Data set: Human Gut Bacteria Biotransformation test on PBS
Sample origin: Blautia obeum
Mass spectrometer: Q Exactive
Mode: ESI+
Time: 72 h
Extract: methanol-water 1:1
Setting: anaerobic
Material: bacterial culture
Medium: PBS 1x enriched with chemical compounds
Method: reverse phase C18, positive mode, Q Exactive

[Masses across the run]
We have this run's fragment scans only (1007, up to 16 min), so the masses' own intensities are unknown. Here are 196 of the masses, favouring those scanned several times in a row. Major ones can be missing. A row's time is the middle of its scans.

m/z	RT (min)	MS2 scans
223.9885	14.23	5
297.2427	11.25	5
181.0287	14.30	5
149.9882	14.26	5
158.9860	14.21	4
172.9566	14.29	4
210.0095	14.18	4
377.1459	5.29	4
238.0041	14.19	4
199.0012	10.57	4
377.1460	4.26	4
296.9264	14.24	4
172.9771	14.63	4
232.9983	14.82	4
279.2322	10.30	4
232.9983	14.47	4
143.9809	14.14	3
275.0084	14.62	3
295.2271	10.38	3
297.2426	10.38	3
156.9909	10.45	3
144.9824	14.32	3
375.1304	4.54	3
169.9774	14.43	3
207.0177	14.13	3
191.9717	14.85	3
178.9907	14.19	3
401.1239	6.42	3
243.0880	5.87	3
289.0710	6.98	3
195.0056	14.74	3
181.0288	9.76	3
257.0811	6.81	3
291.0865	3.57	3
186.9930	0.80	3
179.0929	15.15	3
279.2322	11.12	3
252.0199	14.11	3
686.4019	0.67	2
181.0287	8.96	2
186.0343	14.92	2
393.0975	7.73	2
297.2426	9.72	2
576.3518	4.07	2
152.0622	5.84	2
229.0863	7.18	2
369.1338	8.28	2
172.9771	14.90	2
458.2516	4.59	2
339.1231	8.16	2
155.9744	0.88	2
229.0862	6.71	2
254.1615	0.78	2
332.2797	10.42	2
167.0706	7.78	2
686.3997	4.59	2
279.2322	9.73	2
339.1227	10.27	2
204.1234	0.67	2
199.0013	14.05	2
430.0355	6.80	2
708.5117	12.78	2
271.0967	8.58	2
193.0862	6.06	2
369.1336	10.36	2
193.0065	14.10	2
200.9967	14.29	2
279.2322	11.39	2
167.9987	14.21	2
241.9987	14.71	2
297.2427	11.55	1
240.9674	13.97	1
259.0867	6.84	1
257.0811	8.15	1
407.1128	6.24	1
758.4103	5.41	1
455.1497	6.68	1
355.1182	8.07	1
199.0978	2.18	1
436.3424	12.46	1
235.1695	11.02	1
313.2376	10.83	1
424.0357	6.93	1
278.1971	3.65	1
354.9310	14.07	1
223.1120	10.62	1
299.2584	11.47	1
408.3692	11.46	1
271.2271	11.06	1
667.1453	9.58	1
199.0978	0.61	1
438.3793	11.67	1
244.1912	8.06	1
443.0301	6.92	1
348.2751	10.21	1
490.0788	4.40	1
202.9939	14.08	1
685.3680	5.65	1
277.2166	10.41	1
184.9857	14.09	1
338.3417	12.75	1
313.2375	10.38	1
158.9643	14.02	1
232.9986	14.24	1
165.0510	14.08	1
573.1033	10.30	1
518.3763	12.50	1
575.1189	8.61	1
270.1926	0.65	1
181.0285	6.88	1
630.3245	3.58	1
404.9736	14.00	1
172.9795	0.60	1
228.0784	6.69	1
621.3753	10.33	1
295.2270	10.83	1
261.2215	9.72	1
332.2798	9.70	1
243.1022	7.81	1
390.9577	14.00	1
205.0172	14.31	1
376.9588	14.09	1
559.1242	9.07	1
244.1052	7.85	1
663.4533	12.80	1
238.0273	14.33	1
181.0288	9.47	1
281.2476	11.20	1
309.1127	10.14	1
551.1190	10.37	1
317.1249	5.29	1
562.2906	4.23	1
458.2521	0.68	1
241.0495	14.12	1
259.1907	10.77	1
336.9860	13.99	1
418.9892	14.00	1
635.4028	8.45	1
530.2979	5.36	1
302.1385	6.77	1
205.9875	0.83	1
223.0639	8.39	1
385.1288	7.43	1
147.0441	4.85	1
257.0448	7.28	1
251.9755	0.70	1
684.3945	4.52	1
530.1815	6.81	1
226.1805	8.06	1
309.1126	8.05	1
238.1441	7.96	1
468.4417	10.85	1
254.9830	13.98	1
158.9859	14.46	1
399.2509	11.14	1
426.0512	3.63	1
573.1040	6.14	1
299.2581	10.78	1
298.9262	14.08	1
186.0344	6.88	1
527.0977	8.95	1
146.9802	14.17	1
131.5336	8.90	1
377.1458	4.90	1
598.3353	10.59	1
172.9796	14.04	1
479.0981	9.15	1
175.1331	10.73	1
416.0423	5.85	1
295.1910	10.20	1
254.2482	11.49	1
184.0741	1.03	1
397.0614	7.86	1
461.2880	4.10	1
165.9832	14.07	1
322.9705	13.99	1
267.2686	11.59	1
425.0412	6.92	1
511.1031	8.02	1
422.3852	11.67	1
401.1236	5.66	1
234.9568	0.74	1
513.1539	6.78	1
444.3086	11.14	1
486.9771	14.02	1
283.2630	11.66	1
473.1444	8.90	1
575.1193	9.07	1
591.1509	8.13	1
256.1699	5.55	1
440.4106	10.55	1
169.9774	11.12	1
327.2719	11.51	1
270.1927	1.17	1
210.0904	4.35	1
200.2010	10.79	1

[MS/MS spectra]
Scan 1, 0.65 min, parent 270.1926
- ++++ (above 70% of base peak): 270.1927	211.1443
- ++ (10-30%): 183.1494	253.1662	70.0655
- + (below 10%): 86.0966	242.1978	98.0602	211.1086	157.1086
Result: Tentatively cyclo(L-Leu-Arg), CC(C)CC1NC(=O)C(CCCNC(=N)N)NC1=O or a related isomer (C12H23N5O2, [M+H]+).
Fragment ions: 70.0655 C4H8N+; 86.0966 C5H12N+; 98.0602 C5H8NO+; 157.1086 C6H13N4O+; 183.1494 C10H19N2O+ loss of C2H5N3O; 211.1443 C11H19N2O2+ loss of CH5N3; 242.1978 C11H24N5O+ loss of CO; 253.1662 C12H21N4O2+ loss of NH3; 270.1927 C12H24N5O2+ precursor

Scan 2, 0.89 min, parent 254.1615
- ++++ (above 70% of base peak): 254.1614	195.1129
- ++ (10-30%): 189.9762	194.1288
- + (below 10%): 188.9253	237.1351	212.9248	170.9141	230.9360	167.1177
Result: Tentatively Verpacamide A, NC(N)=NCCCC1NC(=O)C2CCCN2C1=O or a related isomer (C11H19N5O2, [M+H]+).
Fragment ions: 167.1177 C9H15N2O+ loss of C2H5N3O; 194.1288 C10H16N3O+ loss of CH4N2O; 195.1129 C10H15N2O2+ loss of CH5N3; 237.1351 C11H17N4O2+ loss of NH3; 254.1614 C11H20N5O2+ precursor

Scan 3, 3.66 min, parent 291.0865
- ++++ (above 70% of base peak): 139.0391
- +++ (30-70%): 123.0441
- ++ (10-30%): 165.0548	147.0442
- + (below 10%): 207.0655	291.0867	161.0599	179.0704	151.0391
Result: [M+H]+, C15H14O6, Oc1cc(O)c2c(c1)OC(c1ccc(O)c(O)c1)C(O)C2, epicatechin [level 2] Ambiguous: 3`,4,4`,5,7-Pentahydroxyflavan (Oc1cc(O)c2c(c1)OC(c1ccc(O)c(O)c1)CC2O) fits too.
Fragment ions: 123.0441 C7H7O2+; 139.0391 C7H7O3+; 147.0442 C9H7O2+; 151.0391 C8H7O3+; 161.0599 C10H9O2+; 165.0548 C9H9O3+; 179.0704 C10H11O3+; 207.0655 C11H11O4+ loss of C4H4O2; 291.0867 C15H15O6+ precursor

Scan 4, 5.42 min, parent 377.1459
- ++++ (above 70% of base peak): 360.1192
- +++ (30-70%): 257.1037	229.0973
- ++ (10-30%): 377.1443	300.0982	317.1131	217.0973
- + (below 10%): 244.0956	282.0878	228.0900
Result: Likely Riboflavin, Cc1cc2nc3c(=O)[nH]c(=O)nc-3n(CC(O)C(O)C(O)CO)c2cc1C (C17H20N4O6, [M+H]+). Class: Pteridines and derivatives.
Fragment ions: 217.0973 C12H13N2O2+; 229.0973 C13H13N2O2+; 257.1037 C13H13N4O2+; 282.0878 C15H12N3O3+; 300.0982 C15H14N3O4+ loss of C2H7NO2; 317.1131 C16H17N2O5+ loss of CH4N2O; 360.1192 C17H18N3O6+ loss of NH3; 377.1443 C17H21N4O6+ precursor
Ranked candidates for C17H20N4O6 [M+H]+: Riboflavin, Cc1cc2nc3c(=O)[nH]c(=O)nc-3n(CC(O)C(O)C(O)CO)c2cc1C 83%; none of these 17%

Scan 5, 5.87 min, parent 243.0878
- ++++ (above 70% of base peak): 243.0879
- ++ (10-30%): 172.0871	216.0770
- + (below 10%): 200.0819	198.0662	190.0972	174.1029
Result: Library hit: lumichrome; C12H10N4O2; [M+H]+; Cc1cc2nc3nc(O)nc(O)c3nc2cc1C. (Organoheterocyclic compounds / Pteridines and derivatives).
Fragment ions: 172.0871 C10H10N3+ loss of C2HNO2; 198.0662 C11H8N3O+ loss of CH3NO; 200.0819 C11H10N3O+ loss of HNCO; 216.0770 C11H10N3O2+ loss of HCN; 243.0879 C12H11N4O2+ precursor

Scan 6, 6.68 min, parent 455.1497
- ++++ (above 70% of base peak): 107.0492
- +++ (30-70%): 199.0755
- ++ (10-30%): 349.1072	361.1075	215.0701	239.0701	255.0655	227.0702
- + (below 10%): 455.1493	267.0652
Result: epsilon-viniferin, C28H22O6, [M+H]+, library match (level 2). SMILES Oc1ccc(C=Cc2cc(O)cc3c2C(c2cc(O)cc(O)c2)C(c2ccc(O)cc2)O3)cc1.
Fragment ions: 107.0492 C7H7O+; 199.0755 C13H11O2+; 215.0701 C13H11O3+; 227.0702 C14H11O3+; 239.0701 C15H11O3+; 255.0655 C15H11O4+; 267.0652 C16H11O4+; 349.1072 C21H17O5+; 361.1075 C22H17O5+ loss of C6H6O; 455.1493 C28H23O6+ precursor

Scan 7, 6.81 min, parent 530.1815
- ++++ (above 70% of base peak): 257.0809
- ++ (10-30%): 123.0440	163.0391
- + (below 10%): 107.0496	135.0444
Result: Tentatively Dihydrodaidzein, O=C1c2ccc(O)cc2OCC1c1ccc(O)cc1 (C15H12O4, [2M+NH4]+). This ion alone may not settle the call.
Fragment ions: 123.0440 C7H7O2+; 163.0391 C9H7O3+; 257.0809 C15H13O4+

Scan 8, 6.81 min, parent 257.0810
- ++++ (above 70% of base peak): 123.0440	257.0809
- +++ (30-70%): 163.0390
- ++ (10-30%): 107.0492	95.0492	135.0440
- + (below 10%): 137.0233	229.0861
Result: Comes out with scan 7, and the two masses fit one molecule, C15H12O4, as [2M+NH4]+ there and [M+H]+ here. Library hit: Dihydrodaidzein; C15H12O4; [M+H]+; O=C1c2ccc(O)cc2OCC1c1ccc(O)cc1. No standard was run, so an isomer is possible.
Fragment ions: 95.0492 C6H7O+; 107.0492 C7H7O+; 123.0440 C7H7O2+; 135.0440 C8H7O2+; 137.0233 C7H5O3+; 163.0390 C9H7O3+ loss of C6H6O; 229.0861 C14H13O3+ loss of CO; 257.0809 C15H13O4+ precursor

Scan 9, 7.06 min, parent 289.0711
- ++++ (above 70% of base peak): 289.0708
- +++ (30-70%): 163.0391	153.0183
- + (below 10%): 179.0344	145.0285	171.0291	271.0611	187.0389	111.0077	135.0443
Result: Eriodictyol, C15H12O6, [M+H]+, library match (level 2). SMILES O=C1CC(c2ccc(O)c(O)c2)Oc2cc(O)cc(O)c21 Ambiguous: O=C1c2cc(O)cc(O)c2OCC1c1ccc(O)c(O)c1 fits too.
Fragment ions: 111.0077 C5H3O3+; 135.0443 C8H7O2+; 145.0285 C9H5O2+; 153.0183 C7H5O4+; 163.0391 C9H7O3+; 171.0291 C7H7O5+; 179.0344 C9H7O4+; 187.0389 C11H7O3+; 271.0611 C15H11O5+ loss of H2O; 289.0708 C15H13O6+ precursor

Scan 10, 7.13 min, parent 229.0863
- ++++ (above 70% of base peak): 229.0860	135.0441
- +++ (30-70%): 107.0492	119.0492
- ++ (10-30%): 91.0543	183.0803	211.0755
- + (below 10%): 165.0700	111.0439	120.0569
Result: Likely O=C1C=C(C=Cc2ccc(O)cc2)C=C(O)C1 (C14H12O3, [M+H]+). Class: Stilbenes.
Fragment ions: 91.0543 C7H7+ benzyl/tropylium; 107.0492 C7H7O+; 111.0439 C6H7O2+; 119.0492 C8H7O+; 135.0441 C8H7O2+ loss of C6H6O; 165.0700 C13H9+ loss of CH2O2 + H2O; 183.0803 C13H11O+ loss of CH2O2; 211.0755 C14H11O2+ loss of H2O; 229.0860 C14H13O3+ precursor
Ranked candidates for C14H12O3 [M+H]+: O=C1C=C(C=Cc2ccc(O)cc2)C=C(O)C1 75%; none of these 25%

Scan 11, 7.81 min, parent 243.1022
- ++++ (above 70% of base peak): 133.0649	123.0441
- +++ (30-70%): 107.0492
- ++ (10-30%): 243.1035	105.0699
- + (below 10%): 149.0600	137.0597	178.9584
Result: [M+H]+ of Equol (C15H14O3); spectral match. Oc1ccc(C2COc3cc(O)ccc3C2)cc1. Class: Phenylpropanoids and polyketides / Isoflavonoids.
Fragment ions: 105.0699 C8H9+; 107.0492 C7H7O+ hydroxybenzyl; 123.0441 C7H7O2+; 133.0649 C9H9O+; 137.0597 C8H9O2+; 149.0600 C9H9O2+ loss of C6H6O; 243.1035 C15H15O3+ precursor

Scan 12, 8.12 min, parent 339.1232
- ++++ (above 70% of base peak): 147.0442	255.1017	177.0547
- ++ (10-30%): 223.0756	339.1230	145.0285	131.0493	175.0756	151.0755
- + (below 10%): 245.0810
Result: [M+H]+ of Demethoxycurcumin (C20H18O5); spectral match. COc1cc(C=CC(=O)CC(=O)C=Cc2ccc(O)cc2)ccc1O A positional isomer or stereoisomer could give the same spectrum. (Phenylpropanoids and polyketides > Diarylheptanoids).
Fragment ions: 131.0493 C9H7O+; 145.0285 C9H5O2+; 147.0442 C9H7O2+ coumaroyl acylium; 151.0755 C9H11O2+; 175.0756 C11H11O2+; 177.0547 C10H9O3+ feruloyl acylium; 223.0756 C15H11O2+; 255.1017 C16H15O3+ loss of C4H4O2; 339.1230 C20H19O5+ precursor

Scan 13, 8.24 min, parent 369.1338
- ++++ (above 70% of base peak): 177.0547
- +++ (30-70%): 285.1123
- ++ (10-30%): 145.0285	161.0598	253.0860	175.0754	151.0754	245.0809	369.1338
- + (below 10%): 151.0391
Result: Level 2: curcumin | C21H20O6 | [M+H]+ | COc1cc(C=CC(=O)CC(=O)C=Cc2ccc(O)c(OC)c2)ccc1O Alternative with the same formula: COc1ccc(C=CC(=O)CC(=O)C=Cc2cccc(O)c2OC)cc1O.
Fragment ions: 145.0285 C9H5O2+; 151.0391 C8H7O3+; 151.0754 C9H11O2+; 161.0598 C10H9O2+; 175.0754 C11H11O2+; 177.0547 C10H9O3+; 245.0809 C14H13O4+; 253.0860 C16H13O3+; 285.1123 C17H17O4+ loss of C4H4O2; 369.1338 C21H21O6+ precursor

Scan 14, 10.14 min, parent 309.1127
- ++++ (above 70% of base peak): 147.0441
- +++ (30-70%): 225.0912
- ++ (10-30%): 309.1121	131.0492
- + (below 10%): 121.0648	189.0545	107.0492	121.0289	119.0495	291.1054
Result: C19H16O4, seen as [M+H]+. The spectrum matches Bisdemethoxycurcumin, O=C(C=Cc1ccc(O)cc1)CC(=O)C=Cc1ccc(O)cc1 (MSI level 2). The spectrum does not separate it from 5-hydroxy-1,7-bis(4-hydroxyphenyl)hepta-1,4,6-trien-3-one (O=C(C=Cc1ccc(O)cc1)C=C(O)C=Cc1ccc(O)cc1). Belongs to Phenylpropanoids and polyketides / Diarylheptanoids.
Fragment ions: 107.0492 C7H7O+; 119.0495 C8H7O+; 121.0289 C7H5O2+; 121.0648 C8H9O+; 131.0492 C9H7O+; 147.0441 C9H7O2+; 189.0545 C11H9O3+; 225.0912 C15H13O2+ loss of C4H4O2; 309.1121 C19H17O4+ precursor

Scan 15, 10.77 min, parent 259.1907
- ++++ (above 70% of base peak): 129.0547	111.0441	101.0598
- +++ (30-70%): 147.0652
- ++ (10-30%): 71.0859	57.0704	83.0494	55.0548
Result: [M+H]+ of C14H26O4; probably Mono(2-ethylhexyl) adipate, CCCCC(CC)COC(=O)CCCCC(=O)O or a near isomer. Class: Fatty Acyls.
Fragment ions: 55.0548 C4H7+; 57.0704 C4H9+; 71.0859 C5H11+; 83.0494 C5H7O+; 101.0598 C5H9O2+; 111.0441 C6H7O2+; 129.0547 C6H9O3+; 147.0652 C6H11O4+
Ranked candidates for C14H26O4 [M+H]+: Mono(2-ethylhexyl) adipate, CCCCC(CC)COC(=O)CCCCC(=O)O 40%; Diisobutyl adipate, CC(C)COC(=O)CCCCC(=O)OCC(C)C 4%; none of these 56%

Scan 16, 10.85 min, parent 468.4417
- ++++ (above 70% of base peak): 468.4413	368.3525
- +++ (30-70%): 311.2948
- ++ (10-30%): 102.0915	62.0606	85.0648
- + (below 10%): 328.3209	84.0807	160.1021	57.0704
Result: [M+H]+ of C29H57NO3; probably CCCCCCCCCCCCCCCCCC(=O)OCCN1C(C)(C)CC(O)CC1(C)C or a near isomer. Class: Fatty Acyls.
Fragment ions: 57.0704 C4H9+; 62.0606 C2H8NO+; 84.0807 C5H10N+; 85.0648 C5H9O+; 102.0915 C5H12NO+; 311.2948 C20H39O2+; 328.3209 C20H42NO2+; 368.3525 C23H46NO2+; 468.4413 C29H58NO3+ precursor

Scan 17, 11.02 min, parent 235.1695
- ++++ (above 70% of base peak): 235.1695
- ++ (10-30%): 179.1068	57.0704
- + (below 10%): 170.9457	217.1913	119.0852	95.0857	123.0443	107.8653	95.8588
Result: Likely 3,5-Ditert-butyl-4-hydroxybenzaldehyde, CC(C)(C)c1cc(C=O)cc(C(C)(C)C)c1O (C15H22O2, [M+H]+).
Fragment ions: 57.0704 C4H9+; 179.1068 C11H15O2+ loss of C4H8; 235.1695 C15H23O2+ precursor
Ranked candidates for C15H22O2 [M+H]+: 3,5-Ditert-butyl-4-hydroxybenzaldehyde, CC(C)(C)c1cc(C=O)cc(C(C)(C)C)c1O 88%; 3,5-Di-tert-butylsalicylaldehyde, CC(C)(C)c1cc(C=O)c(O)c(C(C)(C)C)c1 6%; none of these 6%

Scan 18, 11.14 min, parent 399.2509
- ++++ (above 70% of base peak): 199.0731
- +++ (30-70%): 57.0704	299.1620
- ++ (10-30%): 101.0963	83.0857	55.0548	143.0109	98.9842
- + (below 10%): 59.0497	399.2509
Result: C18H39O7P, seen as [M+H]+; assigned to Tri(butoxyethyl)phosphate, CCCCOCCOP(=O)(OCCOCCCC)OCCOCCCC. Class: Organic phosphoric acids and derivatives.
Fragment ions: 55.0548 C4H7+; 57.0704 C4H9+; 59.0497 C3H7O+; 83.0857 C6H11+; 98.9842 H4O4P+; 101.0963 C6H13O+; 143.0109 C2H8O5P+; 199.0731 C6H16O5P+; 299.1620 C12H28O6P+; 399.2509 C18H40O7P+ precursor
Ranked candidates for C18H39O7P [M+H]+: Tri(butoxyethyl)phosphate, CCCCOCCOP(=O)(OCCOCCCC)OCCOCCCC 97%; none of these 3%

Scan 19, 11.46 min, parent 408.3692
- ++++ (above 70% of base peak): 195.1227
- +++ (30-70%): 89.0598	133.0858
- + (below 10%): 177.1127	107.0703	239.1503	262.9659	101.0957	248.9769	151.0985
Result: Tentatively 2-[2-[2-(2-tetradecoxyethoxy)ethoxy]ethoxy]ethanol, CCCCCCCCCCCCCCOCCOCCOCCOCCO or a related isomer (C22H46O5, [M+NH4]+). Class: Organooxygen compounds.
Fragment ions: 101.0957 C6H13O+; 107.0703 C4H11O3+; 195.1227 C8H19O5+

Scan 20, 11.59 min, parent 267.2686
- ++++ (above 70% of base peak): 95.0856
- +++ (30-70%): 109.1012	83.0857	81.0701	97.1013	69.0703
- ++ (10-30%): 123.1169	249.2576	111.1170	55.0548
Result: Tentatively the lipid FOH 18:2 (C18H34O, [M+H]+).
Fragment ions: 55.0548 C4H7+; 69.0703 C5H9+; 81.0701 C6H9+; 83.0857 C6H11+; 95.0856 C7H11+; 97.1013 C7H13+; 109.1012 C8H13+; 111.1170 C8H15+; 123.1169 C9H15+; 249.2576 C18H33+ loss of H2O

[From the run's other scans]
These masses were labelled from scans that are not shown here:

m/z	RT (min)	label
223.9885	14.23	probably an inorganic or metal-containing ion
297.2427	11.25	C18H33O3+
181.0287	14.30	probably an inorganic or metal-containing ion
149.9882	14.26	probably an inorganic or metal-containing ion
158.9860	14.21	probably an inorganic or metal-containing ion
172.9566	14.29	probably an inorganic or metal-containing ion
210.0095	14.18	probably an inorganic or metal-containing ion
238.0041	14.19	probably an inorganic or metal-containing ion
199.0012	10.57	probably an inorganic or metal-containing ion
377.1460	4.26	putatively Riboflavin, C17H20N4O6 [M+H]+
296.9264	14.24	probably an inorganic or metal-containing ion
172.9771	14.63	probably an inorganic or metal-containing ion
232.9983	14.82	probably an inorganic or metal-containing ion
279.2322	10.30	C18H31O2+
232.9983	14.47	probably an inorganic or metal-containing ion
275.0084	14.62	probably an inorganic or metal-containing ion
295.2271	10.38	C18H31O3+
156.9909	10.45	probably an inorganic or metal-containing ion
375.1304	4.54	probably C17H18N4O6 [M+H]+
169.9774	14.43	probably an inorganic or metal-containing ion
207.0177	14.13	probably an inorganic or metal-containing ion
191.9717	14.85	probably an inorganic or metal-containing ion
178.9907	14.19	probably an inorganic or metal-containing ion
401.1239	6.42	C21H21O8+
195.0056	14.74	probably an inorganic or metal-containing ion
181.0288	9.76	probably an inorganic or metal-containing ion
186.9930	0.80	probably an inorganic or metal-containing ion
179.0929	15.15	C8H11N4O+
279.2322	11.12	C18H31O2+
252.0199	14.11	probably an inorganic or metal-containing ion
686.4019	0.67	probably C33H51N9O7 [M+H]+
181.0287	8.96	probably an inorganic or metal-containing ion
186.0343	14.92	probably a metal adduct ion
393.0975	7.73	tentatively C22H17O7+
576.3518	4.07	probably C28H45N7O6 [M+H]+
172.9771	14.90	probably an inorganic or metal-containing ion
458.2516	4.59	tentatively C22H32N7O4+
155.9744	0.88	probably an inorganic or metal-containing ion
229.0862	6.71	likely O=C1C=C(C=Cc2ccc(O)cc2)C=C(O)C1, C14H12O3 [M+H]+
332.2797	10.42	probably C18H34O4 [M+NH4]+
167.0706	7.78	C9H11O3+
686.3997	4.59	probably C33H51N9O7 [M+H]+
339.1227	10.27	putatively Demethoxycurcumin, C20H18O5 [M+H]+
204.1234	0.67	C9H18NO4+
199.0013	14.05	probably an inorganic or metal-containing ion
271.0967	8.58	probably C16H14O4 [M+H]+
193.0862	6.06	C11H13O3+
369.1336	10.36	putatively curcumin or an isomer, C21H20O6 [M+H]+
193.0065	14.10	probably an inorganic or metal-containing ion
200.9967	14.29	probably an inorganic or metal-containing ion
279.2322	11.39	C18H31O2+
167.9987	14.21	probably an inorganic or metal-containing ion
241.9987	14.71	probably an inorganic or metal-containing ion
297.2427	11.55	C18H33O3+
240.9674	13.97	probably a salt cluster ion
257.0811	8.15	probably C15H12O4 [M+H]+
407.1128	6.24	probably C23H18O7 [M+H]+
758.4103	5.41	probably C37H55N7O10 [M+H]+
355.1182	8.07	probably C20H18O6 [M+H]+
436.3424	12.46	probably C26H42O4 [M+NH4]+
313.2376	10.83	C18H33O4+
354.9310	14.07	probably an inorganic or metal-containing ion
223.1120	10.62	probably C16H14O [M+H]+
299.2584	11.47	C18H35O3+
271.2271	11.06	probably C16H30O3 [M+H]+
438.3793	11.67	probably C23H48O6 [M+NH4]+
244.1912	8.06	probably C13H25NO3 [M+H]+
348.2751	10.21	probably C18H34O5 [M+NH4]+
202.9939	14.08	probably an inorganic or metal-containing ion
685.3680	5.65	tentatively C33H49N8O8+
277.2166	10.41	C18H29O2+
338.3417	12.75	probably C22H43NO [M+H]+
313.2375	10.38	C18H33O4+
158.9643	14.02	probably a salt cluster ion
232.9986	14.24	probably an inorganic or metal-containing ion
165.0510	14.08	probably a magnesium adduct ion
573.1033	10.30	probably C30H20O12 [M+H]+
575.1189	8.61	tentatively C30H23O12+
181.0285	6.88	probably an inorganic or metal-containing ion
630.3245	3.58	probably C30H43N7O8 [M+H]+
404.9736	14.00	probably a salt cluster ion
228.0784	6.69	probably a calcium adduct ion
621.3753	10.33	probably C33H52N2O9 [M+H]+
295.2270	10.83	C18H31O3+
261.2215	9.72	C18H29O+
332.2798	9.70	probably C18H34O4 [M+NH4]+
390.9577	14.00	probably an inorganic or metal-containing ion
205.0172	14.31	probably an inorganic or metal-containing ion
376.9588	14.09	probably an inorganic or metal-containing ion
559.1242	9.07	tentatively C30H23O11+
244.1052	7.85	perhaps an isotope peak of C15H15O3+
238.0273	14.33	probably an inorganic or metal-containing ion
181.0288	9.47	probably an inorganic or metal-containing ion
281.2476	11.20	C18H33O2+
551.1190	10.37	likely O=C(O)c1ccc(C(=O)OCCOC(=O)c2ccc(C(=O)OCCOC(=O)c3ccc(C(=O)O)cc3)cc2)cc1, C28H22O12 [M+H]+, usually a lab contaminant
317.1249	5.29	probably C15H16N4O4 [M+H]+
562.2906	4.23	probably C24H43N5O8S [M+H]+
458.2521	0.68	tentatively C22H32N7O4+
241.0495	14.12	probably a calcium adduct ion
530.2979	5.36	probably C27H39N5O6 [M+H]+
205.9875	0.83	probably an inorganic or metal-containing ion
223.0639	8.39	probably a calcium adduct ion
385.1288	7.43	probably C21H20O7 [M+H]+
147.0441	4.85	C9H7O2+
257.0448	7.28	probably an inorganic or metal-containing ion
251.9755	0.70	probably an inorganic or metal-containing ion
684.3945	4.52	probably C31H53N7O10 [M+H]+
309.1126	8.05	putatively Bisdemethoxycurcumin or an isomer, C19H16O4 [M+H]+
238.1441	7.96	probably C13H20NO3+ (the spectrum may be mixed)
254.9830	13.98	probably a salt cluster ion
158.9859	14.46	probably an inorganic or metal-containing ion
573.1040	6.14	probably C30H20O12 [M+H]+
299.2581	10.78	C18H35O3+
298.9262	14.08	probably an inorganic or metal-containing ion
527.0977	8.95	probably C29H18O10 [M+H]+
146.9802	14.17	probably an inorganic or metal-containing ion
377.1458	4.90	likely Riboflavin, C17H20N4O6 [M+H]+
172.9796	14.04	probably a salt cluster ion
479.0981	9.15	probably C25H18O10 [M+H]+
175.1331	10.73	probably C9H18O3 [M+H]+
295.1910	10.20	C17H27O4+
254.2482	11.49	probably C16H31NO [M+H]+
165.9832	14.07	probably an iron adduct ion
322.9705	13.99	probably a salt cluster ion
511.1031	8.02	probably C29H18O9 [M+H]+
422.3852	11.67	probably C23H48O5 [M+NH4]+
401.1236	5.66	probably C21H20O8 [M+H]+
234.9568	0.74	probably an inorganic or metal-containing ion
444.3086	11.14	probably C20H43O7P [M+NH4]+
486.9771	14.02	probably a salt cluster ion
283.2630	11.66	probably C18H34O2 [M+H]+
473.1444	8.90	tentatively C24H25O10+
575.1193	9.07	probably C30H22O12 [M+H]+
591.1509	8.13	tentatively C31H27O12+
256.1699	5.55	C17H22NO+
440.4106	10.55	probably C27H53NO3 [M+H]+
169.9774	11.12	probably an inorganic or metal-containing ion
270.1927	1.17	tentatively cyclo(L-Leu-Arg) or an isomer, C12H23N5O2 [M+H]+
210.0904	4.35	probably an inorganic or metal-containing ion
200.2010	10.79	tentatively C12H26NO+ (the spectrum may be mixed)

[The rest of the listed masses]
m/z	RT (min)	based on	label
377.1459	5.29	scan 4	likely Riboflavin, C17H20N4O6 [M+H]+
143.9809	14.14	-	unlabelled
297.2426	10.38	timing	probably [M+H-H2O]+ of the molecule that gives 332.2797 (C18H34O4)
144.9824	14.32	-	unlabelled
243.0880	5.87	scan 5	putatively lumichrome, C12H10N4O2 [M+H]+
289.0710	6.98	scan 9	putatively Eriodictyol or an isomer, C15H12O6 [M+H]+
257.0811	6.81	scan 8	putatively Dihydrodaidzein, C15H12O4 [M+H]+
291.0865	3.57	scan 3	putatively epicatechin or an isomer, C15H14O6 [M+H]+
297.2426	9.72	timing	probably [M+H-H2O]+ of the molecule that gives 332.2798 (C18H34O4)
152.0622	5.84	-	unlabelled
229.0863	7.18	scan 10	likely O=C1C=C(C=Cc2ccc(O)cc2)C=C(O)C1, C14H12O3 [M+H]+
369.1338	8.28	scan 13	putatively curcumin or an isomer, C21H20O6 [M+H]+
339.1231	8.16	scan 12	putatively Demethoxycurcumin, C20H18O5 [M+H]+
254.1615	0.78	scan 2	tentatively Verpacamide A or an isomer, C11H19N5O2 [M+H]+
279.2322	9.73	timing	probably [M+H-2H2O]+ of the molecule that gives 332.2798 (C18H34O4)
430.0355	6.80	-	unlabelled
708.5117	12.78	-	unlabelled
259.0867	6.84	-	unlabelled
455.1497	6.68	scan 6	putatively epsilon-viniferin, C28H22O6 [M+H]+
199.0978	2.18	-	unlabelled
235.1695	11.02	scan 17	likely 3,5-Ditert-butyl-4-hydroxybenzaldehyde, C15H22O2 [M+H]+, usually a lab contaminant
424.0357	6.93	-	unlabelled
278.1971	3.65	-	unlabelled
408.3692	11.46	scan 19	tentatively 2-[2-[2-(2-tetradecoxyethoxy)ethoxy]ethoxy]ethanol or an isomer, C22H46O5 [M+NH4]+, usually a lab contaminant
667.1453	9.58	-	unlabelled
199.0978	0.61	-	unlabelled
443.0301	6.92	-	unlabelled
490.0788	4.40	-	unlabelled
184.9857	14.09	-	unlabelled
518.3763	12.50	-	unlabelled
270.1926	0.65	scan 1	tentatively cyclo(L-Leu-Arg) or an isomer, C12H23N5O2 [M+H]+
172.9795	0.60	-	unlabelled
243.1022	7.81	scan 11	putatively Equol, C15H14O3 [M+H]+
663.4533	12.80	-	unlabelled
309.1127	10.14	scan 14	putatively Bisdemethoxycurcumin or an isomer, C19H16O4 [M+H]+
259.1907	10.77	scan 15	likely Mono(2-ethylhexyl) adipate or an isomer, C14H26O4 [M+H]+, usually a lab contaminant
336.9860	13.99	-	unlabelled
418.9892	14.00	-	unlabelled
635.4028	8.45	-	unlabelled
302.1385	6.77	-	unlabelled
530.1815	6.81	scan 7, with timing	probably [2M+NH4]+ of the molecule that gives 257.0811 (putatively Dihydrodaidzein)
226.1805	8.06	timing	probably [M+H-H2O]+ of the molecule that gives 244.1912 (C13H25NO3)
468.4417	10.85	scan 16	likely CCCCCCCCCCCCCCCCCC(=O)OCCN1C(C)(C)CC(O)CC1(C)C or an isomer, C29H57NO3 [M+H]+, usually a lab contaminant
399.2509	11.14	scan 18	Tri(butoxyethyl)phosphate, C18H39O7P [M+H]+, usually a lab contaminant
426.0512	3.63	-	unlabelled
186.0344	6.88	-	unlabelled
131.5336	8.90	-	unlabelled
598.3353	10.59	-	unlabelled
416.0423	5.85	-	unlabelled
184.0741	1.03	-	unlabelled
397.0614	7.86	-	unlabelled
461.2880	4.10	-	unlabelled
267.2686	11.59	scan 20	tentatively FOH 18:2, C18H34O [M+H]+
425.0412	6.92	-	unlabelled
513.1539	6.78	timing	probably [2M+H]+ of the molecule that gives 257.0811 (putatively Dihydrodaidzein)
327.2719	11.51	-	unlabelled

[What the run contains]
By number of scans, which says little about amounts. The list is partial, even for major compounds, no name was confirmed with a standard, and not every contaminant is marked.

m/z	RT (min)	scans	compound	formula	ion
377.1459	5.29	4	likely Riboflavin	C17H20N4O6	[M+H]+
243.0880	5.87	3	putatively lumichrome	C12H10N4O2	[M+H]+
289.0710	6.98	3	putatively Eriodictyol or an isomer	C15H12O6	[M+H]+
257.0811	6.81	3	putatively Dihydrodaidzein	C15H12O4	[M+H]+
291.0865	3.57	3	putatively epicatechin or an isomer	C15H14O6	[M+H]+
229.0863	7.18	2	likely O=C1C=C(C=Cc2ccc(O)cc2)C=C(O)C1	C14H12O3	[M+H]+
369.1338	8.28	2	putatively curcumin or an isomer	C21H20O6	[M+H]+
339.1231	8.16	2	putatively Demethoxycurcumin	C20H18O5	[M+H]+
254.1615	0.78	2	tentatively Verpacamide A or an isomer	C11H19N5O2	[M+H]+
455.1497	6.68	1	putatively epsilon-viniferin	C28H22O6	[M+H]+
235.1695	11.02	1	likely 3,5-Ditert-butyl-4-hydroxybenzaldehyde, usually a lab contaminant	C15H22O2	[M+H]+
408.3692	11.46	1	tentatively 2-[2-[2-(2-tetradecoxyethoxy)ethoxy]ethoxy]ethanol or an isomer, usually a lab contaminant	C22H46O5	[M+NH4]+
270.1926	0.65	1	tentatively cyclo(L-Leu-Arg) or an isomer	C12H23N5O2	[M+H]+
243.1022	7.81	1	putatively Equol	C15H14O3	[M+H]+
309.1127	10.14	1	putatively Bisdemethoxycurcumin or an isomer	C19H16O4	[M+H]+
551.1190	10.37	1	likely O=C(O)c1ccc(C(=O)OCCOC(=O)c2ccc(C(=O)OCCOC(=O)c3ccc(C(=O)O)cc3)cc2)cc1, usually a lab contaminant	C28H22O12	[M+H]+
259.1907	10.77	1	likely Mono(2-ethylhexyl) adipate or an isomer, usually a lab contaminant	C14H26O4	[M+H]+
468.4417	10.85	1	likely CCCCCCCCCCCCCCCCCC(=O)OCCN1C(C)(C)CC(O)CC1(C)C or an isomer, usually a lab contaminant	C29H57NO3	[M+H]+
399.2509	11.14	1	Tri(butoxyethyl)phosphate, usually a lab contaminant	C18H39O7P	[M+H]+
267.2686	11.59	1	tentatively FOH 18:2	C18H34O	[M+H]+